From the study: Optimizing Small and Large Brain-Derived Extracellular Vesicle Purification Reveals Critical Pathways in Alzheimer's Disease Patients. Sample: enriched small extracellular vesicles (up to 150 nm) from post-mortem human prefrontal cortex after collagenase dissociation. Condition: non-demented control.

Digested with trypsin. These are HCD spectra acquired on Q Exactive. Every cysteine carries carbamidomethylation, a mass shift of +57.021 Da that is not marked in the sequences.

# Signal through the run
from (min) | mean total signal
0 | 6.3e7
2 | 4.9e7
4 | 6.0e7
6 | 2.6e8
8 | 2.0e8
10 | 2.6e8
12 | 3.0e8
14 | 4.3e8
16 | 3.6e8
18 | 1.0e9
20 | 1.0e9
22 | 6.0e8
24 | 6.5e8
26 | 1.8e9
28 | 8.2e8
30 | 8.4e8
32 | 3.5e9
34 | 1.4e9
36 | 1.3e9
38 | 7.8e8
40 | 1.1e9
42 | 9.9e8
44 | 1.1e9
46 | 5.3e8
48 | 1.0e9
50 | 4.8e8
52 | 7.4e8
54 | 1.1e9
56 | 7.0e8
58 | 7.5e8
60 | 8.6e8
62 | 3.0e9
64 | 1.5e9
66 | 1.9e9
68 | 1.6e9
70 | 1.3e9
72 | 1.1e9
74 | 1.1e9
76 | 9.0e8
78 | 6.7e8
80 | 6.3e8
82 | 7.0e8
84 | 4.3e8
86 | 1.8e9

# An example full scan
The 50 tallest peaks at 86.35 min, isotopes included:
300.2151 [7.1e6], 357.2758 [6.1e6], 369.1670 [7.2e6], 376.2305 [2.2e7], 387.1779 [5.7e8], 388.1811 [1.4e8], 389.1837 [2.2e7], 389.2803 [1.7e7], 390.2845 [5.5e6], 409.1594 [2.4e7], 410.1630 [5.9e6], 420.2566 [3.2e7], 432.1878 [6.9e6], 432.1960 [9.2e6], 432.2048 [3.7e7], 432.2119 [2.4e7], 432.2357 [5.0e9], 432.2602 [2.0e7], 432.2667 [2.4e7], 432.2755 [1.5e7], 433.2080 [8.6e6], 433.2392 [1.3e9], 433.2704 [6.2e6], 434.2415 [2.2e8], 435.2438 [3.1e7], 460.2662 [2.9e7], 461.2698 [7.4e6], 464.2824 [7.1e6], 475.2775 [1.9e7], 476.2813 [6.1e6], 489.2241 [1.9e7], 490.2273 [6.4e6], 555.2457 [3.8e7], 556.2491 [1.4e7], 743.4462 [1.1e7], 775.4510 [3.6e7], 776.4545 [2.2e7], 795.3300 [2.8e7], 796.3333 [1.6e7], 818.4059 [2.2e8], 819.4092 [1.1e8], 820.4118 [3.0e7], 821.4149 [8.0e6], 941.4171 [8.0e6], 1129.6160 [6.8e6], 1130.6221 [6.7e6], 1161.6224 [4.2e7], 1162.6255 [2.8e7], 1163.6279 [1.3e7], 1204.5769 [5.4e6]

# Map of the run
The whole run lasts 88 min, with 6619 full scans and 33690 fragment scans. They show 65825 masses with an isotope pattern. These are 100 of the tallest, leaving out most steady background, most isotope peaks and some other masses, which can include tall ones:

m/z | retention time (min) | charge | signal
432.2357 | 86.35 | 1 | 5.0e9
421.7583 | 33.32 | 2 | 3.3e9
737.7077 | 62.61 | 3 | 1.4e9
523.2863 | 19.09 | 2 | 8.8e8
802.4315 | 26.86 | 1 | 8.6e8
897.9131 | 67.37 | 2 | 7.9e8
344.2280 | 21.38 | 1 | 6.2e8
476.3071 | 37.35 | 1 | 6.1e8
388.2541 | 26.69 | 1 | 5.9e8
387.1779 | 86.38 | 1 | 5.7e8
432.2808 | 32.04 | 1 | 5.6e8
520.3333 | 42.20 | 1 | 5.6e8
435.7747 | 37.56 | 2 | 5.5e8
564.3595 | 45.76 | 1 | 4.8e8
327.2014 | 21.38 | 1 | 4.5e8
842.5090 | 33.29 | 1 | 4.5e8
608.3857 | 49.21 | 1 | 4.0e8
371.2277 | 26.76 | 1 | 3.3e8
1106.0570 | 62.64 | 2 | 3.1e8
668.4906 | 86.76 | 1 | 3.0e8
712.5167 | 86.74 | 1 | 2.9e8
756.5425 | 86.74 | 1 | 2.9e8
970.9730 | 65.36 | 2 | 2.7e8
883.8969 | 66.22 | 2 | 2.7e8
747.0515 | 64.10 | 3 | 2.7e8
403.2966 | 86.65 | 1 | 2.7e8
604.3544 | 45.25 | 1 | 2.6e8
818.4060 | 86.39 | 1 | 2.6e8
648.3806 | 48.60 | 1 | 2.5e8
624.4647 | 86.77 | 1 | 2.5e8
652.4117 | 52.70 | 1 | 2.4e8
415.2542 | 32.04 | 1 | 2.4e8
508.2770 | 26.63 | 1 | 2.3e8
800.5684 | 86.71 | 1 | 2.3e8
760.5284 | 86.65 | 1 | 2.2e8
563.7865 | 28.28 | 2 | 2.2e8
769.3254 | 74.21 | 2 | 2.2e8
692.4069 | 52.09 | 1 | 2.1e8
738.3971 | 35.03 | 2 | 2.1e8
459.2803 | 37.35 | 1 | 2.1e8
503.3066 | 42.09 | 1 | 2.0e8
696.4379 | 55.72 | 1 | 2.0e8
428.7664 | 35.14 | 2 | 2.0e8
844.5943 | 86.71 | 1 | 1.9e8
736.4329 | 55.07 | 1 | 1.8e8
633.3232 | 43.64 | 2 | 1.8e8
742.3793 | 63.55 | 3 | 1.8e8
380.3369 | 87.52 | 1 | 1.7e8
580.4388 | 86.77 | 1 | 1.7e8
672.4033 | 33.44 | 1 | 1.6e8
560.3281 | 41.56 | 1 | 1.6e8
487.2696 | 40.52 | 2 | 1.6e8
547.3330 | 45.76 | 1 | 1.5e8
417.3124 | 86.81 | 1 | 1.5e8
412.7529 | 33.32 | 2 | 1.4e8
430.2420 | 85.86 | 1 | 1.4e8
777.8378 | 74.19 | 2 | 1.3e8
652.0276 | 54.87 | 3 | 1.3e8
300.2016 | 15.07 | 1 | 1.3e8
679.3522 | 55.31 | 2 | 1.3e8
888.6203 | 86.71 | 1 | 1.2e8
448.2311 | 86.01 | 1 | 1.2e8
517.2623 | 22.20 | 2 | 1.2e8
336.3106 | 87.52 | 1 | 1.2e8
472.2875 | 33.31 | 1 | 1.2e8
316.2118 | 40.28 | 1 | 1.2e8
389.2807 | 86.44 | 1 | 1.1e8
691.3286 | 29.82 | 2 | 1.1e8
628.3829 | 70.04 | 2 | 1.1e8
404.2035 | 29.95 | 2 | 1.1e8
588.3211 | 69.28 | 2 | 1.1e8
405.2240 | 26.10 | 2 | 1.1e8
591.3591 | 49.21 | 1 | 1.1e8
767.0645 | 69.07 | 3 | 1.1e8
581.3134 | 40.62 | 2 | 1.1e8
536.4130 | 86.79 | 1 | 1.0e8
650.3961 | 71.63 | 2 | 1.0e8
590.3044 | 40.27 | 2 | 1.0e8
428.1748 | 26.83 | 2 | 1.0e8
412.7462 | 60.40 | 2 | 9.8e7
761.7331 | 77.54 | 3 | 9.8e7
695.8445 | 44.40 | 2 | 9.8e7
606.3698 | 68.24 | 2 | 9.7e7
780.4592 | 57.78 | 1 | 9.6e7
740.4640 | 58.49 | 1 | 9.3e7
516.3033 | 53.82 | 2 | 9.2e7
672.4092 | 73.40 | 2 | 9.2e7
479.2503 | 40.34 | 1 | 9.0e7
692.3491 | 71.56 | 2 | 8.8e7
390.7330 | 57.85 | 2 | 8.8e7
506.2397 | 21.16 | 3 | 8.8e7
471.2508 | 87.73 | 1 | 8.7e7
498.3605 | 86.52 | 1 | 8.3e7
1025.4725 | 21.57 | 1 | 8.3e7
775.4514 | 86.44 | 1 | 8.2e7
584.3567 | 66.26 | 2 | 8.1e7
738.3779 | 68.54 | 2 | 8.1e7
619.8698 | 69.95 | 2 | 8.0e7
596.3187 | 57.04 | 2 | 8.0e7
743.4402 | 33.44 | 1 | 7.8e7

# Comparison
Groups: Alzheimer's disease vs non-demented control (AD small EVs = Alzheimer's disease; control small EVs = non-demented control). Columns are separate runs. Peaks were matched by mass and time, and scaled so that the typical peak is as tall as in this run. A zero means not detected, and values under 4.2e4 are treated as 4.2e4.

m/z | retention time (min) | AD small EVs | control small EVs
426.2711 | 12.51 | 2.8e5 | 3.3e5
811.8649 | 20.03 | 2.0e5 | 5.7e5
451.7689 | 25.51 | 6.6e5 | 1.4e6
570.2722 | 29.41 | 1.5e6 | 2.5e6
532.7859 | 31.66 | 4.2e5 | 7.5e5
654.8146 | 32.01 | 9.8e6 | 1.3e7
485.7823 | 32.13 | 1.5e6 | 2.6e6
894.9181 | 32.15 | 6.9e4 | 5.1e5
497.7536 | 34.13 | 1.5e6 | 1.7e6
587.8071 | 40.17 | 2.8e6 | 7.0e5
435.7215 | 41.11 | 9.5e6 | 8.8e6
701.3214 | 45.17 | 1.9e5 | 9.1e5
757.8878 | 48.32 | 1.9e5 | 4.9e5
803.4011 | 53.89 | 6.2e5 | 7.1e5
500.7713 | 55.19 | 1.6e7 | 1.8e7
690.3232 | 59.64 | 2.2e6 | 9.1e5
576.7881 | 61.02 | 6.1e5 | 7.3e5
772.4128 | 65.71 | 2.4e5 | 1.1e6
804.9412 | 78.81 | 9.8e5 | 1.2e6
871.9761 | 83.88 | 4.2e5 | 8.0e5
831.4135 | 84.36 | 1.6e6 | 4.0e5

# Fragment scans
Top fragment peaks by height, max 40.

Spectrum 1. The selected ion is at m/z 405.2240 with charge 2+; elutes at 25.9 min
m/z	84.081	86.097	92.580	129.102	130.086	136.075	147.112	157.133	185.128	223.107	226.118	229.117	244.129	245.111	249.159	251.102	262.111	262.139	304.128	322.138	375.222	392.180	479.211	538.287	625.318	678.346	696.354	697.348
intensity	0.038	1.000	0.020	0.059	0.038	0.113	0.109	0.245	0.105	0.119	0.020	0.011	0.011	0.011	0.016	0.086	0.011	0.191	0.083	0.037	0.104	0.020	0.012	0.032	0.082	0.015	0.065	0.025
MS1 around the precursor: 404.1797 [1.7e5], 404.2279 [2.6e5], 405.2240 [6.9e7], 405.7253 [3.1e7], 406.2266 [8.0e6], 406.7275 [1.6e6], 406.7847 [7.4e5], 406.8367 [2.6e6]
Possible sequences:
1. LASYLDK (confidence 0.99)
Ion assignments:
  84.081 K-NH3 immonium
  86.097 L/I immonium
  129.102 y1-H2O
  130.086 y1-NH3
  136.075 Y immonium
  147.112 y1
  157.133 a2
  185.128 b2
  223.107 int(SY-CO)
  229.117 int(LD)
  244.129 y2-H2O
  245.111 y2-NH3
  251.102 int(SY)
  262.139 y2
  304.128 int(ASY-H2O)
  322.138 int(ASY)
  375.222 y3
  392.180 int(YLD)
  479.211 int(SYLD)
  538.287 y4
  625.318 y5
  678.346 y6-H2O
  696.354 y6

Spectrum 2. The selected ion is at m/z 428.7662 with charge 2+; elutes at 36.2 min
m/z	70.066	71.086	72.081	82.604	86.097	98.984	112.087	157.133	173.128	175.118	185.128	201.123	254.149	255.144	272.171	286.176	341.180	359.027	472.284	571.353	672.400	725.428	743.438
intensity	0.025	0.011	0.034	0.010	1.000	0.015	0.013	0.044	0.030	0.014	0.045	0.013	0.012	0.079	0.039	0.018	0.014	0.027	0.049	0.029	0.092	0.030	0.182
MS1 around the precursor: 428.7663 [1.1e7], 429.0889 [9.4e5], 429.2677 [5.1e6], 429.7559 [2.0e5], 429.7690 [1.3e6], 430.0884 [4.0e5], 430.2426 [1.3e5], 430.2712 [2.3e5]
Possible sequences:
1. VTIASLPR (confidence 0.90)
Ion assignments:
  70.066 P immonium
  72.081 V immonium
  86.097 L/I immonium
  112.087 R-NH3 immonium
  157.133 int(IA-CO)
  173.128 a2
  175.118 y1
  185.128 int(IA)
  201.123 b2
  255.144 y2-NH3
  272.171 y2
  286.176 int(TIA)
  472.284 b5

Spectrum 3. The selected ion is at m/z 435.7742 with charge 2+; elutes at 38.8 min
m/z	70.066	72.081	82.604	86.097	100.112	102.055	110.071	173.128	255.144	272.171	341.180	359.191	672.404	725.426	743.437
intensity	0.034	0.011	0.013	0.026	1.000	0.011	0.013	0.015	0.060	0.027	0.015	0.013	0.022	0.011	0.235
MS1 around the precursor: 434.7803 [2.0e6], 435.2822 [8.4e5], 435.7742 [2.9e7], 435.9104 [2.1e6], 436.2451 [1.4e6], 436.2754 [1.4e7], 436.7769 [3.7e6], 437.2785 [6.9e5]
Possible sequences:
1. TVVPKAQK (confidence 0.60)
Ion assignments:
  70.066 P immonium
  72.081 V immonium
  173.128 a2

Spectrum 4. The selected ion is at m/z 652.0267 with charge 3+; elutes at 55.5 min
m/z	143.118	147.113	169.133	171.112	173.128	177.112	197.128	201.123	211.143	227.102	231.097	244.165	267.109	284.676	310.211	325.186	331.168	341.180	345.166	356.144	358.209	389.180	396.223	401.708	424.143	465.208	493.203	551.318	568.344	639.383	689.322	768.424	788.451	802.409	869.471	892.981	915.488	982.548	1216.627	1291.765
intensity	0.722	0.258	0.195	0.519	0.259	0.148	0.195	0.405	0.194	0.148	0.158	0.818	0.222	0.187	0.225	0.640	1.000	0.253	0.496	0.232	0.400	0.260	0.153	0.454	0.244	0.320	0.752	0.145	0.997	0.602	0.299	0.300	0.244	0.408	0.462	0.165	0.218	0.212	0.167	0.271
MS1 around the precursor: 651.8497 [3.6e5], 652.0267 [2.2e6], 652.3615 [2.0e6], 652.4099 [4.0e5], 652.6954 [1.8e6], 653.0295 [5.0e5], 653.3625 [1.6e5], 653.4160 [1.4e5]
Possible sequences:
1. VAPEEHPVLLTEAPLNPK (confidence 0.95)
Ion assignments:
  143.118 a2
  147.113 y1
  169.133 int(PV-CO)
  171.112 b2
  197.128 int(PV)
  211.143 int(PL)
  227.102 int(PE)
  231.097 int(TE)
  244.165 y2
  267.109 int(EH)
  284.676 y5^2+
  310.211 int(PVL)
  325.186 int(PLN)
  341.180 y3-NH3
  356.144 int(PEE)
  358.209 y3
  396.223 int(APLN)
  493.203 int(PEEH)
  551.318 y5-NH3
  568.344 y5
  639.383 y6
  689.322 int(PEEHPV)
  768.424 y7
  869.471 y8
  982.548 y9
  1291.765 y12

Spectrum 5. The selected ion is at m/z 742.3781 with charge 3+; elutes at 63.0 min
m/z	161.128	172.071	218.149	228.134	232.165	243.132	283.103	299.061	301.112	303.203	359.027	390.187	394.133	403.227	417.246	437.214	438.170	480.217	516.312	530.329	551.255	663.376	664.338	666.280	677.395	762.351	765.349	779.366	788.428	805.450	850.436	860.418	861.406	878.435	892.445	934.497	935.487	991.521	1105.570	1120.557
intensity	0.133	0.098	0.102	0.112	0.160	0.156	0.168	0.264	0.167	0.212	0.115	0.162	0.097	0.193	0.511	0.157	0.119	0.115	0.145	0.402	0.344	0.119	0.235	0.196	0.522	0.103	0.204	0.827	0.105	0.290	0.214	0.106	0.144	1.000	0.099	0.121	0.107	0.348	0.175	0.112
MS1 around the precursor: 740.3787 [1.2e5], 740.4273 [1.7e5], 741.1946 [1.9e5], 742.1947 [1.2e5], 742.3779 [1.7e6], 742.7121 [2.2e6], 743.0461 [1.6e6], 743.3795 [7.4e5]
Possible sequences:
1. LGEHNIEVLEGNEQFINAAK (confidence 0.90)
Ion assignments:
  218.149 y2
  403.227 y4
  437.214 b4
  516.312 y5
  551.255 b5
  663.376 y6
  664.338 b6
  892.445 b8

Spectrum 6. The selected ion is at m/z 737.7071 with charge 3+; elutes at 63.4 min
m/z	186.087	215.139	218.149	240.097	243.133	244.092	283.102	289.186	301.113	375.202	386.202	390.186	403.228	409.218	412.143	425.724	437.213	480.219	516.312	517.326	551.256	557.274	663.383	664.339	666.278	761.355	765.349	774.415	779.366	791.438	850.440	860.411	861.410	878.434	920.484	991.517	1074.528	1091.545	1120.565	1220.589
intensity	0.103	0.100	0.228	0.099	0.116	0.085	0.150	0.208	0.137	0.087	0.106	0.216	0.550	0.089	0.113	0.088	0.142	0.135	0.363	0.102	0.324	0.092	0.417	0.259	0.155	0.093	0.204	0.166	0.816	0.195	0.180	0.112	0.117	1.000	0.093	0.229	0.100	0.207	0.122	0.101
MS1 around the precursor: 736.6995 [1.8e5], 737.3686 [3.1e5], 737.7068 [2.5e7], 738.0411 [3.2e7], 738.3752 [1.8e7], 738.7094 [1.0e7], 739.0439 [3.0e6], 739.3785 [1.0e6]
Possible sequences:
1. LGEHNIDVLEGNEQFINAAK (confidence 0.99)
Ion assignments:
  186.087 int(NA)
  215.139 int(LE-CO)
  218.149 y2
  243.133 int(LE)
  244.092 int(NE)
  283.102 int(EGN-H2O)
  289.186 y3
  301.113 int(EGN)
  375.202 int(FIN)
  386.202 y4-NH3
  390.186 b7^2+
  403.228 y4
  409.218 a4
  437.213 b4
  480.219 int(HNID)
  516.312 y5
  551.256 b5
  663.383 y6
  664.339 b6
  761.355 b7-H2O
  774.415 y7-NH3
  779.366 b7
  791.438 y7
  850.440 a8
  861.410 b8-NH3
  878.434 b8
  920.484 y8
  991.517 b9
  1091.545 y10
  1120.565 b10
  1220.589 y11

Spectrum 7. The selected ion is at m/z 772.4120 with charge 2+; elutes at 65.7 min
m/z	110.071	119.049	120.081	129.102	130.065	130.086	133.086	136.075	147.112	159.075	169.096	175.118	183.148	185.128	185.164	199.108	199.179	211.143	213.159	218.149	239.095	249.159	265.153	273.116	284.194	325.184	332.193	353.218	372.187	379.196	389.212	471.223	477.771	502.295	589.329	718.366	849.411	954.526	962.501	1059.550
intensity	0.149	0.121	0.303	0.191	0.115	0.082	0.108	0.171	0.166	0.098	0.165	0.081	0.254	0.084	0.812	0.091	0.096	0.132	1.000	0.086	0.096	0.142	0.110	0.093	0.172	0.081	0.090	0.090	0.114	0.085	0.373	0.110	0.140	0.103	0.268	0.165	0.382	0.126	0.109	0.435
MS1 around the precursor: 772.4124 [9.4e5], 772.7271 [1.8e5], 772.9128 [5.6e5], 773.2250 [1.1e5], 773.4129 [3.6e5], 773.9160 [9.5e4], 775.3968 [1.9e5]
Possible sequences:
1. VLASNPIMESIGNAK (confidence 0.99)
Ion assignments:
  129.102 y1-H2O
  130.086 y1-NH3
  147.112 y1
  159.075 int(AS)
  183.148 int(PI-CO)
  185.128 int(LA)
  185.164 a2
  211.143 int(PI)
  213.159 b2
  218.149 y2
  273.116 int(ASN)
  284.194 b3
  325.184 int(NPI)
  332.193 y3
  353.218 b4-H2O
  372.187 y4-NH3
  389.212 y4
  471.223 int(PIME)
  502.295 y5
  589.329 y6
  718.366 y7
  849.411 y8
  962.501 y9
  1059.550 y10

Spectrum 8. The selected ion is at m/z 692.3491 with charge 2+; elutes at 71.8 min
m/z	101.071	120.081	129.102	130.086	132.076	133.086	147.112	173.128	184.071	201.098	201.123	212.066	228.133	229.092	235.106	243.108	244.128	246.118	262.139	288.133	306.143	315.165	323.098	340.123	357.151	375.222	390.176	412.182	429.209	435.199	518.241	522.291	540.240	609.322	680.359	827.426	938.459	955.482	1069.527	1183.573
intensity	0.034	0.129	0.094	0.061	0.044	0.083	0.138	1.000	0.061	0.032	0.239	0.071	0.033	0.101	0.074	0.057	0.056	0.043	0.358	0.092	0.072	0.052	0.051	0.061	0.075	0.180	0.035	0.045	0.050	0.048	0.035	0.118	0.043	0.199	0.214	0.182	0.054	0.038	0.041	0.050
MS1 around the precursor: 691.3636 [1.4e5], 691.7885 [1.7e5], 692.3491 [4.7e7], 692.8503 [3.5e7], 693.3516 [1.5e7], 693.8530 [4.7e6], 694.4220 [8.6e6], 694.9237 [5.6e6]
Possible sequences:
1. SLNNQFASFIDK (confidence 0.99)
Ion assignments:
  101.071 Q immonium
  120.081 F immonium
  129.102 y1-H2O
  130.086 y1-NH3
  147.112 y1
  173.128 a2
  201.098 int(NN-CO)
  201.123 b2
  228.133 int(LN)
  229.092 int(NN)
  235.106 int(SF)
  243.108 int(NQ)
  244.128 y2-H2O
  262.139 y2
  288.133 int(FAS-H2O)
  306.143 int(FAS)
  315.165 b3
  357.151 int(NNQ)
  375.222 y3
  390.176 int(NQF)
  412.182 b4-NH3
  429.209 b4
  522.291 y4
  540.240 b5-NH3
  609.322 y5
  680.359 y6
  827.426 y7
  938.459 y8-NH3
  955.482 y8
  1069.527 y9
  1183.573 y10

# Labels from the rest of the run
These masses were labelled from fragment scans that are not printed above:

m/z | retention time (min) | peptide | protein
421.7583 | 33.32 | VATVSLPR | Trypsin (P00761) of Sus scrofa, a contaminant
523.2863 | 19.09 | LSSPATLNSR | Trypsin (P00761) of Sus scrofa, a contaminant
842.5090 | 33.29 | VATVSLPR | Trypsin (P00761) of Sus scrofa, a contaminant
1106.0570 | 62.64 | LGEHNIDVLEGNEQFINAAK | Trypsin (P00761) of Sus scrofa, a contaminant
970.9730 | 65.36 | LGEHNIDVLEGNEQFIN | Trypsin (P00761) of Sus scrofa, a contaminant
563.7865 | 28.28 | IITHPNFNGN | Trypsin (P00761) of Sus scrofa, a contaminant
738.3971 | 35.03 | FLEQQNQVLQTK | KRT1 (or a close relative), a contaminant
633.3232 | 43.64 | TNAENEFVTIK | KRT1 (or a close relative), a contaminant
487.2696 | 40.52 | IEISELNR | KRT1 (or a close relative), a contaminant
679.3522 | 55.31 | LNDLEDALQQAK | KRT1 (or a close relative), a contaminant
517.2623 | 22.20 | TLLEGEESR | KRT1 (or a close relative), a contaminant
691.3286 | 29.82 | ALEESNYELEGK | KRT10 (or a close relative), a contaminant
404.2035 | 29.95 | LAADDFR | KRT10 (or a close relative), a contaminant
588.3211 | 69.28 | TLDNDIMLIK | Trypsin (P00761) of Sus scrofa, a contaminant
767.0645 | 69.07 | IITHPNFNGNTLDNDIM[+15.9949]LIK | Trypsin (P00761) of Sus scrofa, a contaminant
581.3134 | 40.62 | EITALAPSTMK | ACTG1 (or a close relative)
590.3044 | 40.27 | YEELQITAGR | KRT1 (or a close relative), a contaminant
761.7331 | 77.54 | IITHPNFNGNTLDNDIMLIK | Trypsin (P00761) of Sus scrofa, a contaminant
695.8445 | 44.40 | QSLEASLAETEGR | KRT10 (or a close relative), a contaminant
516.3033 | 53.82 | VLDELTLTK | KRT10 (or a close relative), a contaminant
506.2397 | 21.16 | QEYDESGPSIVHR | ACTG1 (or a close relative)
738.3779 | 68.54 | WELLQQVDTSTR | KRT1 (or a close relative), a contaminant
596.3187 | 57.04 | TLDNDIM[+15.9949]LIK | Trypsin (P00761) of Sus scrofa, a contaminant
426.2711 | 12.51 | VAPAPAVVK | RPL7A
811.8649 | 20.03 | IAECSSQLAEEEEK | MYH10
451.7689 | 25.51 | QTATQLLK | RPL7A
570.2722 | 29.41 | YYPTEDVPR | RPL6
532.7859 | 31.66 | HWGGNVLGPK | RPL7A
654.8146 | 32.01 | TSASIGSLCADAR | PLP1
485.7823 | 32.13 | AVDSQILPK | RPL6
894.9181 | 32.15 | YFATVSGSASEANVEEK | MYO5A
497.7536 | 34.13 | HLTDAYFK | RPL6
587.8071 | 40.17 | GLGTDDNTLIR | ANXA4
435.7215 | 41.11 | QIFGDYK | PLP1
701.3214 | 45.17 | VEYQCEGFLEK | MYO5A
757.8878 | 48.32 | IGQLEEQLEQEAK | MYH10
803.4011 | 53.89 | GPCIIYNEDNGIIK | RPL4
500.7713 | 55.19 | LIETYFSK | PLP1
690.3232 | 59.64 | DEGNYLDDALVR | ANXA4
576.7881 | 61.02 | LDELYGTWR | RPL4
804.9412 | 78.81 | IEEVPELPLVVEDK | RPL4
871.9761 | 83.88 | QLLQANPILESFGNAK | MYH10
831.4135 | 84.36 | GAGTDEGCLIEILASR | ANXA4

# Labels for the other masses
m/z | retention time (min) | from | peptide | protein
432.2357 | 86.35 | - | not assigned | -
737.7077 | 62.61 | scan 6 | LGEHNIDVLEGNEQFINAAK | Trypsin (P00761) of Sus scrofa, a contaminant
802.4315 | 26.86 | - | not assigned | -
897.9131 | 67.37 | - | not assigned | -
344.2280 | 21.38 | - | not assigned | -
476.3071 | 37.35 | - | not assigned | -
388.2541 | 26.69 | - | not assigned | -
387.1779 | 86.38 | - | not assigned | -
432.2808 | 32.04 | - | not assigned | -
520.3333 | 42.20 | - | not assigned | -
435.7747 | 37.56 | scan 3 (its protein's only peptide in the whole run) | TVVPKAQK (uncertain) | EPB41, if the peptide is right (rests on one peptide)
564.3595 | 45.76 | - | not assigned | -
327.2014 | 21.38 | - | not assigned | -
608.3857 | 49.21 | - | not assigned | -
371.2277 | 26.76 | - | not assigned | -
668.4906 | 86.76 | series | likely an ethoxylated polymer, one of a series with steps of C2H4O | -
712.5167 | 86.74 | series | likely an ethoxylated polymer, one of a series with steps of C2H4O | -
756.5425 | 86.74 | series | likely an ethoxylated polymer, one of a series with steps of C2H4O | -
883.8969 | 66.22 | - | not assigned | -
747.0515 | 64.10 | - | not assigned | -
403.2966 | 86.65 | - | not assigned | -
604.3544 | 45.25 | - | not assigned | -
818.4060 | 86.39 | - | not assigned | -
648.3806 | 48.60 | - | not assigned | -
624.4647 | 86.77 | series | likely an ethoxylated polymer, one of a series with steps of C2H4O | -
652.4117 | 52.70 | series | likely an ethoxylated polymer, one of a series with steps of C2H4O | -
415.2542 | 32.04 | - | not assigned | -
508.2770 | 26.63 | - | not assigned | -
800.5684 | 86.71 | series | likely an ethoxylated polymer, one of a series with steps of C2H4O | -
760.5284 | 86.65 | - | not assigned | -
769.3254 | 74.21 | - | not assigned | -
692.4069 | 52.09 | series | likely an ethoxylated polymer, one of a series with steps of C2H4O | -
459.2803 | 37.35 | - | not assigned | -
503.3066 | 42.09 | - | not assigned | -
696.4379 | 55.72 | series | likely an ethoxylated polymer, one of a series with steps of C2H4O | -
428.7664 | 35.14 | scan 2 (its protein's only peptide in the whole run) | VTIASLPR | IRAG2 (rests on one peptide)
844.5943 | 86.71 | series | likely an ethoxylated polymer, one of a series with steps of C2H4O | -
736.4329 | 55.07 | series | likely an ethoxylated polymer, one of a series with steps of C2H4O | -
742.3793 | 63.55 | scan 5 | LGEHNIEVLEGNEQFINAAK | PRSS1 (or a close relative)
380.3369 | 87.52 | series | likely an ethoxylated polymer, one of a series with steps of C2H4O | -
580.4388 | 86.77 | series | likely an ethoxylated polymer, one of a series with steps of C2H4O | -
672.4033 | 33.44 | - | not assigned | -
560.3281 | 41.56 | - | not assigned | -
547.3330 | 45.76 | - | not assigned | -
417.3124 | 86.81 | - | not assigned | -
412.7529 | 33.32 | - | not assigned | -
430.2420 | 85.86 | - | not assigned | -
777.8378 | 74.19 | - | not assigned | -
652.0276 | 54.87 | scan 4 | VAPEEHPVLLTEAPLNPK | ACTG1 (or a close relative)
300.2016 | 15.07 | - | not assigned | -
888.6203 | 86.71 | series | likely an ethoxylated polymer, one of a series with steps of C2H4O | -
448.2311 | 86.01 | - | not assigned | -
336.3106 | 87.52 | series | likely an ethoxylated polymer, one of a series with steps of C2H4O | -
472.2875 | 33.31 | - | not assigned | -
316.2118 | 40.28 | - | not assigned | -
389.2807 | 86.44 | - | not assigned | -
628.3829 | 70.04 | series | likely an ethoxylated polymer, one of a series with steps of C2H4O | -
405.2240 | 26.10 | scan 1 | LASYLDK | KRT10 (or a close relative), a contaminant
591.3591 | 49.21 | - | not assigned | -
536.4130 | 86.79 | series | likely an ethoxylated polymer, one of a series with steps of C2H4O | -
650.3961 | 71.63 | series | likely an ethoxylated polymer, one of a series with steps of C2H4O | -
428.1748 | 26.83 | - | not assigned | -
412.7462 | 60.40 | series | likely an ethoxylated polymer, one of a series with steps of C2H4O | -
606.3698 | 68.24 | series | likely an ethoxylated polymer, one of a series with steps of C2H4O | -
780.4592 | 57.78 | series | likely an ethoxylated polymer, one of a series with steps of C2H4O | -
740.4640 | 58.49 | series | likely an ethoxylated polymer, one of a series with steps of C2H4O | -
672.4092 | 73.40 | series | likely an ethoxylated polymer, one of a series with steps of C2H4O | -
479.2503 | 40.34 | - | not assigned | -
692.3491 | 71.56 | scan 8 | SLNNQFASFIDK | KRT1 (or a close relative), a contaminant
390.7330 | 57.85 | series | likely an ethoxylated polymer, one of a series with steps of C2H4O | -
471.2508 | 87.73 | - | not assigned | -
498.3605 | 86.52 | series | likely an ethoxylated polymer, one of a series with steps of C2H4O | -
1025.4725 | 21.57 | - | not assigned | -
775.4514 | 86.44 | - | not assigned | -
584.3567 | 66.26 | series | likely an ethoxylated polymer, one of a series with steps of C2H4O | -
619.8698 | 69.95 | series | likely an ethoxylated polymer, one of a series with steps of C2H4O | -
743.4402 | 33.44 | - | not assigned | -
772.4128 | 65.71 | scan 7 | VLASNPIMESIGNAK | MYO5A

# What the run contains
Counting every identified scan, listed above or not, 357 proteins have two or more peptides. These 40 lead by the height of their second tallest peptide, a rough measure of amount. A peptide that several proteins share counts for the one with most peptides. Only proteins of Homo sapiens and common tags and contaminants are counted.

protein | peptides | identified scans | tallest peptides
Trypsin (P00761, Sus scrofa), a common contaminant | 37 | 474 | 3.3e9 1.4e9 8.8e8
Keratin, type II cytoskeletal 1 (KRT1, P04264), a common contaminant | 54 | 252 | 2.1e8 1.8e8 1.6e8
Keratin, type I cytoskeletal 10 (KRT10, P13645), a common contaminant | 41 | 240 | 1.1e8 1.1e8 1.1e8
Actin, cytoplasmic 2 (ACTG1, P63261) | 38 | 187 | 1.3e8 1.1e8 8.8e7
Albumin (ALB, P02768) | 36 | 111 | 6.5e7 6.1e7 4.6e7
Albumin (ALB, P02769, Bos taurus), a common contaminant | 52 | 250 | 6.7e7 5.9e7 4.9e7
Versican core protein (VCAN, P13611) | 22 | 64 | 6.0e7 5.4e7 5.2e7
Synaptophysin (SYP, P08247) | 9 | 35 | 6.8e7 4.3e7 2.1e7
Keratin, type I cytoskeletal 9 (KRT9, P35527), a common contaminant | 31 | 158 | 6.9e7 4.1e7 4.1e7
Clathrin heavy chain 1 (CLTC, Q00610) | 94 | 299 | 5.2e7 3.9e7 3.6e7
Keratin, type II cytoskeletal 2 epidermal (KRT2, P35908), a common contaminant | 31 | 84 | 4.2e7 3.6e7 3.6e7
Neurocan core protein (NCAN, O14594) | 24 | 84 | 3.1e7 3.0e7 2.6e7
Sodium/potassium-transporting ATPase subunit alpha-2 (ATP1A2, P50993) | 43 | 154 | 2.6e7 2.4e7 1.8e7
Neuronal membrane glycoprotein M6-a (GPM6A, P51674) | 9 | 32 | 2.4e7 2.2e7 2.1e7
Hyaluronan and proteoglycan link protein 2 (HAPLN2, Q9GZV7) | 17 | 78 | 2.5e7 2.0e7 1.9e7
Hyaluronan and proteoglycan link protein 1 (HAPLN1, P10915) | 20 | 78 | 2.1e7 1.9e7 1.9e7
Guanine nucleotide-binding protein G(o) subunit alpha (GNAO1, P09471) | 14 | 44 | 2.8e7 1.7e7 1.4e7
Sodium/potassium-transporting ATPase subunit alpha-3 (ATP1A3, P13637) | 27 | 71 | 1.8e7 1.3e7 9.1e6
Myelin proteolipid protein (PLP1, P60201) | 6 | 22 | 1.8e7 1.3e7 8.8e6
Sodium/potassium-transporting ATPase subunit beta-1 (ATP1B1, P05026) | 10 | 35 | 2.1e7 1.2e7 1.2e7
Tubulin alpha-1B chain (TUBA1B, P68363) (or a close relative) | 18 | 39 | 1.1e7 1.1e7 9.1e6
Vesicular glutamate transporter 1 (SLC17A7, Q9P2U7) | 7 | 22 | 1.2e7 1.1e7 5.1e6
Keratin, type II cytoskeletal 5 (KRT5, P13647), a common contaminant | 20 | 60 | 1.5e7 1.0e7 9.3e6
Sodium/potassium-transporting ATPase subunit alpha-1 (ATP1A1, P05023) | 23 | 51 | 1.2e7 1.0e7 6.4e6
Keratin, type I cytoskeletal 16 (KRT16, P08779), a common contaminant | 20 | 40 | 1.7e7 9.3e6 8.8e6
Hemoglobin subunit alpha (HBA1, P69905) | 6 | 13 | 1.3e7 9.3e6 2.9e6
Spectrin beta chain, non-erythrocytic 1 (SPTBN1, Q01082) | 61 | 104 | 1.1e7 9.1e6 4.6e6
Hemoglobin subunit beta (HBB, P68871) | 10 | 30 | 1.9e7 9.1e6 7.6e6
Reticulon-3 (RTN3, O95197) | 5 | 16 | 1.2e7 9.1e6 7.3e6
Annexin A5 (ANXA5, P08758) | 6 | 16 | 1.1e7 8.8e6 7.6e6
V-type proton ATPase subunit d 1 (ATP6V0D1, P61421) | 8 | 20 | 1.5e7 8.4e6 8.2e6
Keratin, type I cytoskeletal 14 (KRT14, P02533), a common contaminant | 12 | 28 | 8.7e6 8.1e6 4.5e6
Synaptogyrin-1 (SYNGR1, O43759) | 4 | 15 | 1.9e7 7.6e6 5.2e6
V-type proton ATPase subunit B, brain isoform (ATP6V1B2, P21281) | 19 | 51 | 7.9e6 7.2e6 6.0e6
Collagen alpha-1(IV) chain (COL4A1, P02462) | 5 | 16 | 7.0e6 6.9e6 5.6e6
Glyceraldehyde-3-phosphate dehydrogenase (GAPDH, P04406) | 10 | 20 | 7.0e6 6.8e6 4.9e6
Myosin-9 (MYH9, P35579) | 29 | 44 | 2.7e7 6.6e6 3.0e6
Collagen alpha-2(IV) chain (COL4A2, P08572) | 19 | 44 | 1.6e7 6.4e6 4.9e6
Keratin, type I cuticular Ha1 (KRT31, Q15323), a common contaminant | 18 | 40 | 6.6e6 6.0e6 5.7e6
Brevican core protein (BCAN, Q96GW7) | 14 | 36 | 7.9e6 6.0e6 5.6e6

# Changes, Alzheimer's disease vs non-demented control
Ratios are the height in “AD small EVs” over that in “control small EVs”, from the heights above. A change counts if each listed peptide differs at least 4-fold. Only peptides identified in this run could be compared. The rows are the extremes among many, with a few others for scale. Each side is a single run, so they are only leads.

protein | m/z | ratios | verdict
Annexin A4 (ANXA4, P09525) | 690.3232, 587.8071, 831.4135 | 2.4, 4, 4 | no clear difference
Myelin proteolipid protein (PLP1, P60201) | 500.7713, 654.8146, 435.7215 | 0.89, 0.75, 1.1 | no clear difference
Large ribosomal subunit protein uL4 (RPL4, P36578) | 804.9412, 576.7881, 803.4011 | 0.82, 0.84, 0.87 | no clear difference
Large ribosomal subunit protein eL6 (RPL6, Q02878) | 485.7823, 570.2722, 497.7536 | 0.58, 0.6, 0.88 | no clear difference
Large ribosomal subunit protein eL8 (RPL7A, P62424) | 451.7689, 532.7859, 426.2711 | 0.47, 0.56, 0.85 | no clear difference
Myosin-10 (MYH10, P35580) | 871.9761, 811.8649, 757.8878 | 0.53, 0.35, 0.39 | no clear difference
Unconventional myosin-Va (MYO5A, Q9Y4I1) | 772.4128, 701.3214, 894.9181 | 0.22, 0.21, 0.14 | down in AD small EVs

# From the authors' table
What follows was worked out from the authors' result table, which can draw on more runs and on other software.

**Enriched large versus small extracellular vesicles from non-demented human prefrontal cortex after collagenase dissociation**

Vesicles were released from pooled frozen prefrontal cortex of non-demented donors by collagenase type 3 digestion. Size-exclusion chromatography and ultracentrifugation then split them into a fraction enriched in large vesicles (over 150 nm) and one enriched in small vesicles (150 nm or less). Equal numbers of particles from each fraction were analysed, so differences reflect the protein content per particle of each fraction.

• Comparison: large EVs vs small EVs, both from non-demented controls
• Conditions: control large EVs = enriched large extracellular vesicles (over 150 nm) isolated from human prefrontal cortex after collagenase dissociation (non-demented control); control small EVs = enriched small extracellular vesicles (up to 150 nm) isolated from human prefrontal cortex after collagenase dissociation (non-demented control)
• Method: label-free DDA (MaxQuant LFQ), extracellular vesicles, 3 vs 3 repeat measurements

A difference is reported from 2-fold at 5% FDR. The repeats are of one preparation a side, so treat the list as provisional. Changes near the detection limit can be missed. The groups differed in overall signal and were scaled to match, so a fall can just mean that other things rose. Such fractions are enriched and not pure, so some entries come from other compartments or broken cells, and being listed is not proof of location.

Of 505 proteins tested, 120 were higher and 142 lower in “control large EVs” than in “control small EVs”.

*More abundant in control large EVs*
Hexokinase-1 (HK1): 68×, 3/3 agree; Calcium/calmodulin-dependent protein kinase type II subunit alpha (CAMK2A): 41×, 3/3 agree; ATP synthase F(1) complex subunit alpha, mitochondrial (ATP5F1A): 29×, 3/3 agree; Puromycin-sensitive aminopeptidase (NPEPPS): 27×, 3/3 agree; ATP-dependent 6-phosphofructokinase, muscle type (PFKM): 17×, 3/3 agree; Protein phosphatase 3 catalytic subunit alpha (PPP3CA): 17×, 3/3 agree; Heat shock protein 105 kDa (HSPH1): 17×, 3/3 agree; Dihydropyrimidinase-related protein 1 (CRMP1): 16×, 3/3 agree; Synapsin-1 (SYN1): 16×, 3/3 agree; Endoplasmin (HSP90B1): 13×, 3/3 agree; Dihydropteridine reductase (QDPR): 13×, 3/3 agree; Phosphoglucomutase-1 (PGM1): 12×, 3/3 agree; N(G),N(G)-dimethylarginine dimethylaminohydrolase 1 (DDAH1): 12×, 3/3 agree; Dihydropyrimidinase-related protein 3 (DPYSL3): 12×, 3/3 agree; Aspartate aminotransferase, mitochondrial (GOT2): 12×, 3/3 agree; Ubiquitin-like modifier-activating enzyme 1 (UBA1): 12×, 3/3 agree; Glycogen phosphorylase, brain form (PYGB): 11×, 3/3 agree; NAD(P) transhydrogenase, mitochondrial (NNT): 11×, 3/3 agree; Malate dehydrogenase, mitochondrial (MDH2): 11×, 3/3 agree; Mitogen-activated protein kinase 1 (MAPK1): 10×, 3/3 agree; Heat shock 70 kDa protein 4 (HSPA4): 10×, 3/3 agree; Heat shock 70 kDa protein 12A (HSPA12A): 9.6×, 3/3 agree; Adenosylhomocysteinase (AHCY): 9.5×, 3/3 agree; 4-aminobutyrate aminotransferase, mitochondrial (ABAT): 8.9×, 3/3 agree; Vesicle-fusing ATPase (NSF): 8.6×, 3/3 agree; Aldehyde dehydrogenase, mitochondrial (ALDH2): 8.5×, 3/3 agree; Glucose-6-phosphate isomerase (GPI): 7.6×, 3/3 agree; Phosphoserine aminotransferase (PSAT1): 7.3×, 3/3 agree.
ATP synthase F(1) complex subunit beta, mitochondrial (ATP5F1B): 7.3×, 3/3 agree; Cytochrome c oxidase subunit 4 isoform 1, mitochondrial (COX4I1): 6.8×, 3/3 agree; Glutathione S-transferase Mu 3 (GSTM3): 6.6×, 3/3 agree; Methanethiol oxidase (SELENBP1): 6.6×, 3/3 agree; ATP-dependent translocase ABCB1 (ABCB1): 6.4×, 3/3 agree; Moesin (MSN): 6×, 3/3 agree; Glutathione S-transferase P (GSTP1): 5.9×, 3/3 agree; Cytochrome b-c1 complex subunit 1, mitochondrial (UQCRC1): 5.8×, 3/3 agree; ADP/ATP translocase 3 (SLC25A6): 5.7×, 3/3 agree; Flotillin-1 (FLOT1): 5.5×, 3/3 agree; S-adenosylhomocysteine hydrolase-like protein 1 (AHCYL1): 5.4×, 3/3 agree; Cytosolic non-specific dipeptidase (CNDP2): 5.3×, 3/3 agree; Plectin (PLEC): 5.1×, 3/3 agree; Coronin-1A (CORO1A): 5×, 3/3 agree; 4-trimethylaminobutyraldehyde dehydrogenase (ALDH9A1): 5×, 3/3 agree; Rab GDP dissociation inhibitor beta (GDI2): 4.8×, 3/3 agree; Hypoxanthine-guanine phosphoribosyltransferase (HPRT1): 4.7×, 3/3 agree; ATP-dependent 6-phosphofructokinase, platelet type (PFKP): 4.7×, 3/3 agree; Ketimine reductase mu-crystallin (CRYM): 4.4×, 3/3 agree; 6-phosphogluconate dehydrogenase, decarboxylating (PGD): 4.3×, 3/3 agree; Electrogenic sodium bicarbonate cotransporter 1 (SLC4A4): 4.2×, 3/3 agree; Hippocalcin-like protein 1 (HPCAL1): 4.2×, 3/3 agree; F-box only protein 2 (FBXO2): 3.9×, 3/3 agree; Hemoglobin subunit beta (HBB): 3.9×, 3/3 agree; Neural cell adhesion molecule L1 (L1CAM): 3.8×, 3/3 agree; Calreticulin (CALR): 3.8×, 3/3 agree; Alpha-aminoadipic semialdehyde dehydrogenase (ALDH7A1): 3.7×, 3/3 agree; Aconitate hydratase, mitochondrial (ACO2): 3.7×, 3/3 agree.
Carbonyl reductase [NADPH] 1 (CBR1): 3.7×, 3/3 agree; Intercellular adhesion molecule 5 (ICAM5): 3.7×, 3/3 agree; Flotillin-2 (FLOT2): 3.7×, 3/3 agree; Malate dehydrogenase, cytoplasmic (MDH1): 3.6×, 3/3 agree; Cytochrome c oxidase subunit 2 (MT-CO2): 3.6×, 3/3 agree; Alpha-1-antitrypsin (SERPINA1): 3.5×, 3/3 agree; Ubiquitin carboxyl-terminal hydrolase isozyme L1 (UCHL1): 3.5×, 3/3 agree; Guanine deaminase (GDA): 3.5×, 3/3 agree; Band 3 anion transport protein (SLC4A1): 3.5×, 3/3 agree; L-lactate dehydrogenase B chain (LDHB): 3.4×, 3/3 agree; T-complex protein 1 subunit gamma (CCT3): 3.3×, 3/3 agree; Dynamin-1 (DNM1): 3.3×, 3/3 agree; Contactin-associated protein 1 (CNTNAP1): 3.3×, 3/3 agree; Fascin (FSCN1): 3.2×, 3/3 agree; Rho GDP-dissociation inhibitor 1 (ARHGDIA): 3.1×, 3/3 agree; Carbonic anhydrase 2 (CA2): 3.1×, 3/3 agree; Rab GDP dissociation inhibitor alpha (GDI1): 3.1×, 3/3 agree; Metabotropic glutamate receptor 3 (GRM3): 3.1×, 3/3 agree; Creatine kinase B-type (CKB): 3×, 3/3 agree; Peptidyl-prolyl cis-trans isomerase A (PPIA): 3×, 3/3 agree; Serine/threonine-protein phosphatase 2A 65 kDa regulatory subunit A alpha isoform (PPP2R1A): 2.9×, 3/3 agree; Isocitrate dehydrogenase [NADP], mitochondrial (IDH2): 2.9×, 3/3 agree; Serine/threonine-protein phosphatase 2A catalytic subunit alpha isoform (PPP2CA/PPP2CB): 2.9×, 3/3 agree; ATP synthase peripheral stalk subunit b, mitochondrial (ATP5PB): 2.9×, 3/3 agree; Carbonic anhydrase 4 (CA4): 2.8×, 3/3 agree; Parkinson disease protein 7 (PARK7): 2.8×, 3/3 agree; Thy-1 membrane glycoprotein (THY1): 2.8×, 3/3 agree; 14-3-3 protein eta (YWHAH): 2.8×, 3/3 agree.
Sodium/calcium exchanger 2 (SLC8A2): 2.8×, 3/3 agree; Transketolase (TKT): 2.7×, 3/3 agree; Protein disulfide-isomerase A6 (PDIA6): 2.6×, 3/3 agree; L-lactate dehydrogenase A chain (LDHA): 2.6×, 3/3 agree; Glutamate dehydrogenase 1, mitochondrial (GLUD1/GLUD2): 2.5×, 3/3 agree; ADP-ribosylation factor 1 (ARF1/ARF3): 2.5×, 3/3 agree; Band 4.1-like protein 3 (EPB41L3): 2.5×, 3/3 agree; Disintegrin and metalloproteinase domain-containing protein 22 (ADAM22): 2.5×, 3/3 agree; Triosephosphate isomerase (TPI1): 2.5×, 3/3 agree; Dihydropyrimidinase-related protein 2 (DPYSL2): 2.5×, 3/3 agree; F-actin-capping protein subunit beta (CAPZB): 2.5×, 3/3 agree; Phosphoglycerate mutase 1 (PGAM1): 2.5×, 3/3 agree; 60 kDa heat shock protein, mitochondrial (HSPD1): 2.4×, 3/3 agree; Gamma-enolase (ENO2): 2.4×, 3/3 agree; Glutathione S-transferase Mu 2 (GSTM2): 2.3×, 3/3 agree; Cell adhesion molecule 2 (CADM2): 2.3×, 3/3 agree; Glyceraldehyde-3-phosphate dehydrogenase (GAPDH): 2.3×, 3/3 agree; Nucleoside diphosphate kinase B (NME2/NME2P1): 2.3×, 3/3 agree; Receptor-type tyrosine-protein phosphatase zeta (PTPRZ1): 2.3×, 3/3 agree; Galectin-1 (LGALS1): 2.3×, 3/3 agree; 14-3-3 protein zeta/delta (YWHAZ): 2.2×, 3/3 agree; 14-3-3 protein theta (YWHAQ): 2.2×, 3/3 agree; Gap junction alpha-1 protein (GJA1): 2.2×, 3/3 agree; Endoplasmic reticulum chaperone BiP (HSPA5): 2.2×, 3/3 agree; Peroxiredoxin-6 (PRDX6): 2.2×, 3/3 agree; Neutral amino acid transporter A (SLC1A4): 2.2×, 3/3 agree; Glutathione S-transferase omega-1 (GSTO1): 2.2×, 3/3 agree; Aspartate aminotransferase, cytoplasmic (GOT1): 2.1×, 3/3 agree.
Tubulin beta-4B chain (TUBB4B): 2.1×, 3/3 agree; CD59 glycoprotein (CD59): 2.1×, 3/3 agree; Pyruvate kinase PKM (PKM): 2.1×, 3/3 agree; 14-3-3 protein epsilon (YWHAE): 2×, 3/3 agree; S-phase kinase-associated protein 1 (SKP1): 2×, 3/3 agree; Neural cell adhesion molecule 2 (NCAM2): 2×, 3/3 agree; Heat shock protein HSP 90-beta (HSP90AB1): 2×, 3/3 agree; Glutathione S-transferase LANCL1 (LANCL1): 2×, 3/3 agree.

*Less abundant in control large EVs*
Aggrecan core protein (ACAN): 220×, 3/3 agree; Collagen alpha-3(VI) chain (COL6A3): 190×, 3/3 agree; Clathrin light chain A (CLTA): 100×, 3/3 agree; Large ribosomal subunit protein uL1 (RPL10A): 75×, 3/3 agree; Hyaluronan and proteoglycan link protein 4 (HAPLN4): 65×, 3/3 agree; Neurocan core protein (NCAN): 59×, 3/3 agree; Hyaluronan and proteoglycan link protein 2 (HAPLN2): 55×, 3/3 agree; Early endosome antigen 1 (EEA1): 54×, 3/3 agree; Versican core protein (VCAN): 54×, 3/3 agree; Histone H2B type 1-L (H2BC13/H2BC14/H2BC15/…): 51×, 3/3 agree; Histone H4 (H4C1): 46×, 3/3 agree; Hyaluronan and proteoglycan link protein 1 (HAPLN1): 40×, 3/3 agree; Large ribosomal subunit protein eL6 (RPL6): 36×, 3/3 agree; Large ribosomal subunit protein uL4 (RPL4): 32×, 3/3 agree; Large ribosomal subunit protein eL18 (RPL18): 24×, 3/3 agree; Large ribosomal subunit protein uL30 (RPL7): 24×, 3/3 agree; Large ribosomal subunit protein eL27 (RPL27): 22×, 3/3 agree; Large ribosomal subunit protein uL13 (RPL13A/RPL13AP3): 17×, 2/2 agree; Clathrin heavy chain 1 (CLTC): 17×, 3/3 agree; Large ribosomal subunit protein eL30 (RPL30): 13×, 2/2 agree; Probable proton-coupled zinc antiporter SLC30A3 (SLC30A3): 12×, 3/3 agree; Synaptogyrin-3 (SYNGR3): 11×, 3/3 agree; Large ribosomal subunit protein eL8 (RPL7A): 9.8×, 2/2 agree; V-type proton ATPase subunit G 2 (ATP6V1G2): 8.5×, 3/3 agree; Tenascin (TNC): 8.4×, 3/3 agree; Desmoplakin (DSP): 8.3×, 3/3 agree; Synaptogyrin-1 (SYNGR1): 8.2×, 3/3 agree; Myosin light polypeptide 6 (MYL6): 8×, 3/3 agree.
Secretory carrier-associated membrane protein 5 (SCAMP5): 7.6×, 3/3 agree; Large ribosomal subunit protein eL13 (RPL13): 7.5×, 2/2 agree; Apolipoprotein D (APOD): 7.4×, 3/3 agree; Myosin regulatory light chain 12A (MYL12A/MYL12B/MYL9): 7.1×, 3/3 agree; Actin-related protein 2/3 complex subunit 2 (ARPC2): 7.1×, 3/3 agree; B-cell receptor-associated protein 31 (BCAP31): 6.9×, 3/3 agree; Reticulon-4 (RTN4): 6.9×, 3/3 agree; Synaptophysin (SYP): 6.9×, 3/3 agree; X-ray repair cross-complementing protein 6 (XRCC6): 6.6×, 3/3 agree; Receptor expression-enhancing protein 5 (REEP5): 6.5×, 3/3 agree; Na(+)/H(+) exchange regulatory cofactor NHE-RF1 (NHERF1): 6.5×, 3/3 agree; Galectin-3-binding protein (LGALS3BP): 6.5×, 3/3 agree; Actin-related protein 3 (ACTR3): 6.3×, 3/3 agree; Actin-related protein 3B (ACTR3B): 6.2×, 3/3 agree; Reticulon-3 (RTN3): 5.9×, 3/3 agree; V-type proton ATPase subunit E 1 (ATP6V1E1): 5.9×, 3/3 agree; Reticulon-1 (RTN1): 5.8×, 3/3 agree; Brevican core protein (BCAN): 5.8×, 3/3 agree; Unconventional myosin-Va (MYO5A): 5.7×, 3/3 agree; Vesicular glutamate transporter 1 (SLC17A7): 5.5×, 3/3 agree; Spectrin alpha chain, non-erythrocytic 1 (SPTAN1): 5.4×, 3/3 agree; Junction plakoglobin (JUP): 5.4×, 3/3 agree; Actin-related protein 2/3 complex subunit 3 (ARPC3): 5.3×, 3/3 agree; Synaptic vesicle glycoprotein 2B (SV2B): 5.3×, 3/3 agree; Synaptoporin (SYNPR): 5.2×, 3/3 agree; Synaptic vesicle glycoprotein 2A (SV2A): 5.2×, 3/3 agree; Annexin A11 (ANXA11): 5.1×, 3/3 agree; Fatty acid-binding protein 5 (FABP5): 5.1×, 3/3 agree.
PRA1 family protein 2 (PRAF2): 5.1×, 3/3 agree; Arginase-1 (ARG1): 5×, 3/3 agree; CD82 antigen (CD82): 4.8×, 3/3 agree; Atlastin-1 (ATL1): 4.8×, 3/3 agree; Epoxide hydrolase 1 (EPHX1): 4.7×, 3/3 agree; Vesicle-associated membrane protein-associated protein A (VAPA): 4.6×, 3/3 agree; Actin, cytoplasmic 2 (ACTG1): 4.5×, 3/3 agree; Ribose-phosphate pyrophosphokinase 1 (PRPS1): 4.4×, 3/3 agree; Membrane-associated progesterone receptor component 1 (PGRMC1): 4.4×, 3/3 agree; Large ribosomal subunit protein uL16 (RPL10): 4.3×, 2/2 agree; Spectrin beta chain, non-erythrocytic 1 (SPTBN1): 4.3×, 3/3 agree; Small ribosomal subunit protein eS8 (RPS8): 4.1×, 3/3 agree; Cell cycle control protein 50A (TMEM30A): 4×, 3/3 agree; Ras-related protein Rab-5B (RAB5B): 4×, 3/3 agree; Myosin-9 (MYH9): 4×, 3/3 agree; Actin-related protein 2 (ACTR2): 4×, 3/3 agree; V-type proton ATPase subunit d 1 (ATP6V0D1): 3.9×, 3/3 agree; CD81 antigen (CD81): 3.9×, 3/3 agree; Actin-related protein 2/3 complex subunit 4 (ARPC4): 3.8×, 3/3 agree; Gelsolin (GSN): 3.8×, 3/3 agree; V-type proton ATPase subunit C 1 (ATP6V1C1): 3.7×, 3/3 agree; Apolipoprotein E (APOE): 3.7×, 3/3 agree; Actin-related protein 2/3 complex subunit 5-like protein (ARPC5L): 3.7×, 2/2 agree; Sorcin (SRI): 3.7×, 3/3 agree; Phospholipid-transporting ATPase IA (ATP8A1): 3.7×, 3/3 agree; Protein S100-A9 (S100A9): 3.6×, 3/3 agree; Fibrinogen gamma chain (FGG): 3.5×, 3/3 agree; V-type proton ATPase 116 kDa subunit a 1 (ATP6V0A1): 3.5×, 3/3 agree.
Complement C4-B (C4B/C4A): 3.5×, 3/3 agree; Annexin A7 (ANXA7): 3.4×, 3/3 agree; Prostaglandin-H2 D-isomerase (PTGDS): 3.4×, 3/3 agree; Small ribosomal subunit protein uS4 (RPS9): 3.3×, 3/3 agree; Sodium-dependent neutral amino acid transporter SLC6A17 (SLC6A17): 3.3×, 3/3 agree; CD9 antigen (CD9): 3.3×, 3/3 agree; Actin, alpha cardiac muscle 1 (ACTC1/ACTA1/ACTA2/…): 3.2×, 3/3 agree; Vesicular inhibitory amino acid transporter (SLC32A1): 3.2×, 3/3 agree; Protein S100-A8 (S100A8): 3.1×, 3/3 agree; Proteasome subunit alpha type-5 (PSMA5): 3×, 3/3 agree; V-type proton ATPase subunit B, brain isoform (ATP6V1B2): 3×, 3/3 agree; Programmed cell death protein 6 (PDCD6): 3×, 3/3 agree; CD99 antigen-like protein 2 (CD99L2): 2.9×, 2/2 agree; Actin-related protein 2/3 complex subunit 1A (ARPC1A): 2.9×, 3/3 agree; Tripeptidyl-peptidase 2 (TPP2): 2.9×, 3/3 agree; V-type proton ATPase subunit D (ATP6V1D): 2.9×, 3/3 agree; V-type proton ATPase catalytic subunit A (ATP6V1A): 2.8×, 3/3 agree; Ras-related protein Rab-10 (RAB10): 2.7×, 3/3 agree; V-type proton ATPase subunit H (ATP6V1H): 2.7×, 3/3 agree; DnaJ homolog subfamily C member 5 (DNAJC5): 2.7×, 3/3 agree; V-type proton ATPase subunit S1 (ATP6AP1): 2.7×, 3/3 agree; Vesicle-associated membrane protein 2 (VAMP2/VAMP3): 2.6×, 3/3 agree; Protein S100-A11 (S100A11): 2.6×, 3/3 agree; Proteasome subunit beta type-2 (PSMB2): 2.6×, 2/2 agree; Clusterin (CLU): 2.5×, 3/3 agree; Retinol dehydrogenase 11 (RDH11): 2.5×, 3/3 agree; Endonuclease domain-containing 1 protein (ENDOD1): 2.5×, 3/3 agree; Neuronal membrane glycoprotein M6-a (GPM6A): 2.4×, 3/3 agree.
Tenascin-R (TNR): 2.4×, 3/3 agree; Myosin-10 (MYH10): 2.4×, 3/3 agree; Pre-B-cell leukemia transcription factor-interacting protein 1 (PBXIP1): 2.3×, 3/3 agree; Neuronal membrane glycoprotein M6-b (GPM6B): 2.3×, 3/3 agree; Catalase (CAT): 2.3×, 3/3 agree; Apolipoprotein A-I (APOA1): 2.2×, 3/3 agree; Tissue factor (F3): 2.2×, 3/3 agree; Proteasome subunit alpha type-4 (PSMA4): 2.1×, 3/3 agree; Plasma membrane ascorbate-dependent reductase CYBRD1 (CYBRD1): 2.1×, 3/3 agree; Immunoglobulin heavy constant alpha 1 (IGHA1): 2.1×, 3/3 agree; Proteasome subunit beta type-1 (PSMB1): 2.1×, 3/3 agree; Auxilin (DNAJC6): 2.1×, 3/3 agree; Annexin A4 (ANXA4): 2×, 3/3 agree; P2Y purinoceptor 12 (P2RY12): 2×, 3/3 agree.

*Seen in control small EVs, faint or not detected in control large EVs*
Collagen alpha-2(IV) chain (COL4A2): 3/3 replicates; Laminin subunit beta-2 (LAMB2): 3/3 replicates; Tubulointerstitial nephritis antigen-like (TINAGL1): 3/3 replicates; Laminin subunit gamma-1 (LAMC1): 3/3 replicates; Clathrin light chain B (CLTB): 3/3 replicates; Laminin subunit alpha-5 (LAMA5): 3/3 replicates; Collagen alpha-2(VI) chain (COL6A2): 3/3 replicates; Large ribosomal subunit protein uL11 (RPL12): 3/3 replicates; Agrin (AGRN): 3/3 replicates; Large ribosomal subunit protein eL36 (RPL36): 3/3 replicates.
Laminin subunit alpha-2 (LAMA2): 3/3 replicates; Large ribosomal subunit protein uL2 (RPL8): 3/3 replicates; Zinc-alpha-2-glycoprotein (AZGP1): 3/3 replicates; Nidogen-1 (NID1): 3/3 replicates; Fibrillin-1 (FBN1): 3/3 replicates; Immunoglobulin lambda constant 3 (IGLC3/IGLC2/IGLC1/…): 3/3 replicates.

Mitochondrial enzymes (ATP5F1A, MDH2, GOT2, NNT, ALDH2) and glycolytic enzymes (HK1, PFKM, GPI, PGM1) are higher in the large vesicle fraction. The small vesicle fraction is richer in brain extracellular matrix proteoglycans and link proteins, basement membrane laminins and collagen IV, ribosomal proteins and histones, which suggests it also carries matrix material and non-vesicular particles. Both fractions come from the same donor pool, so the replicates are technical.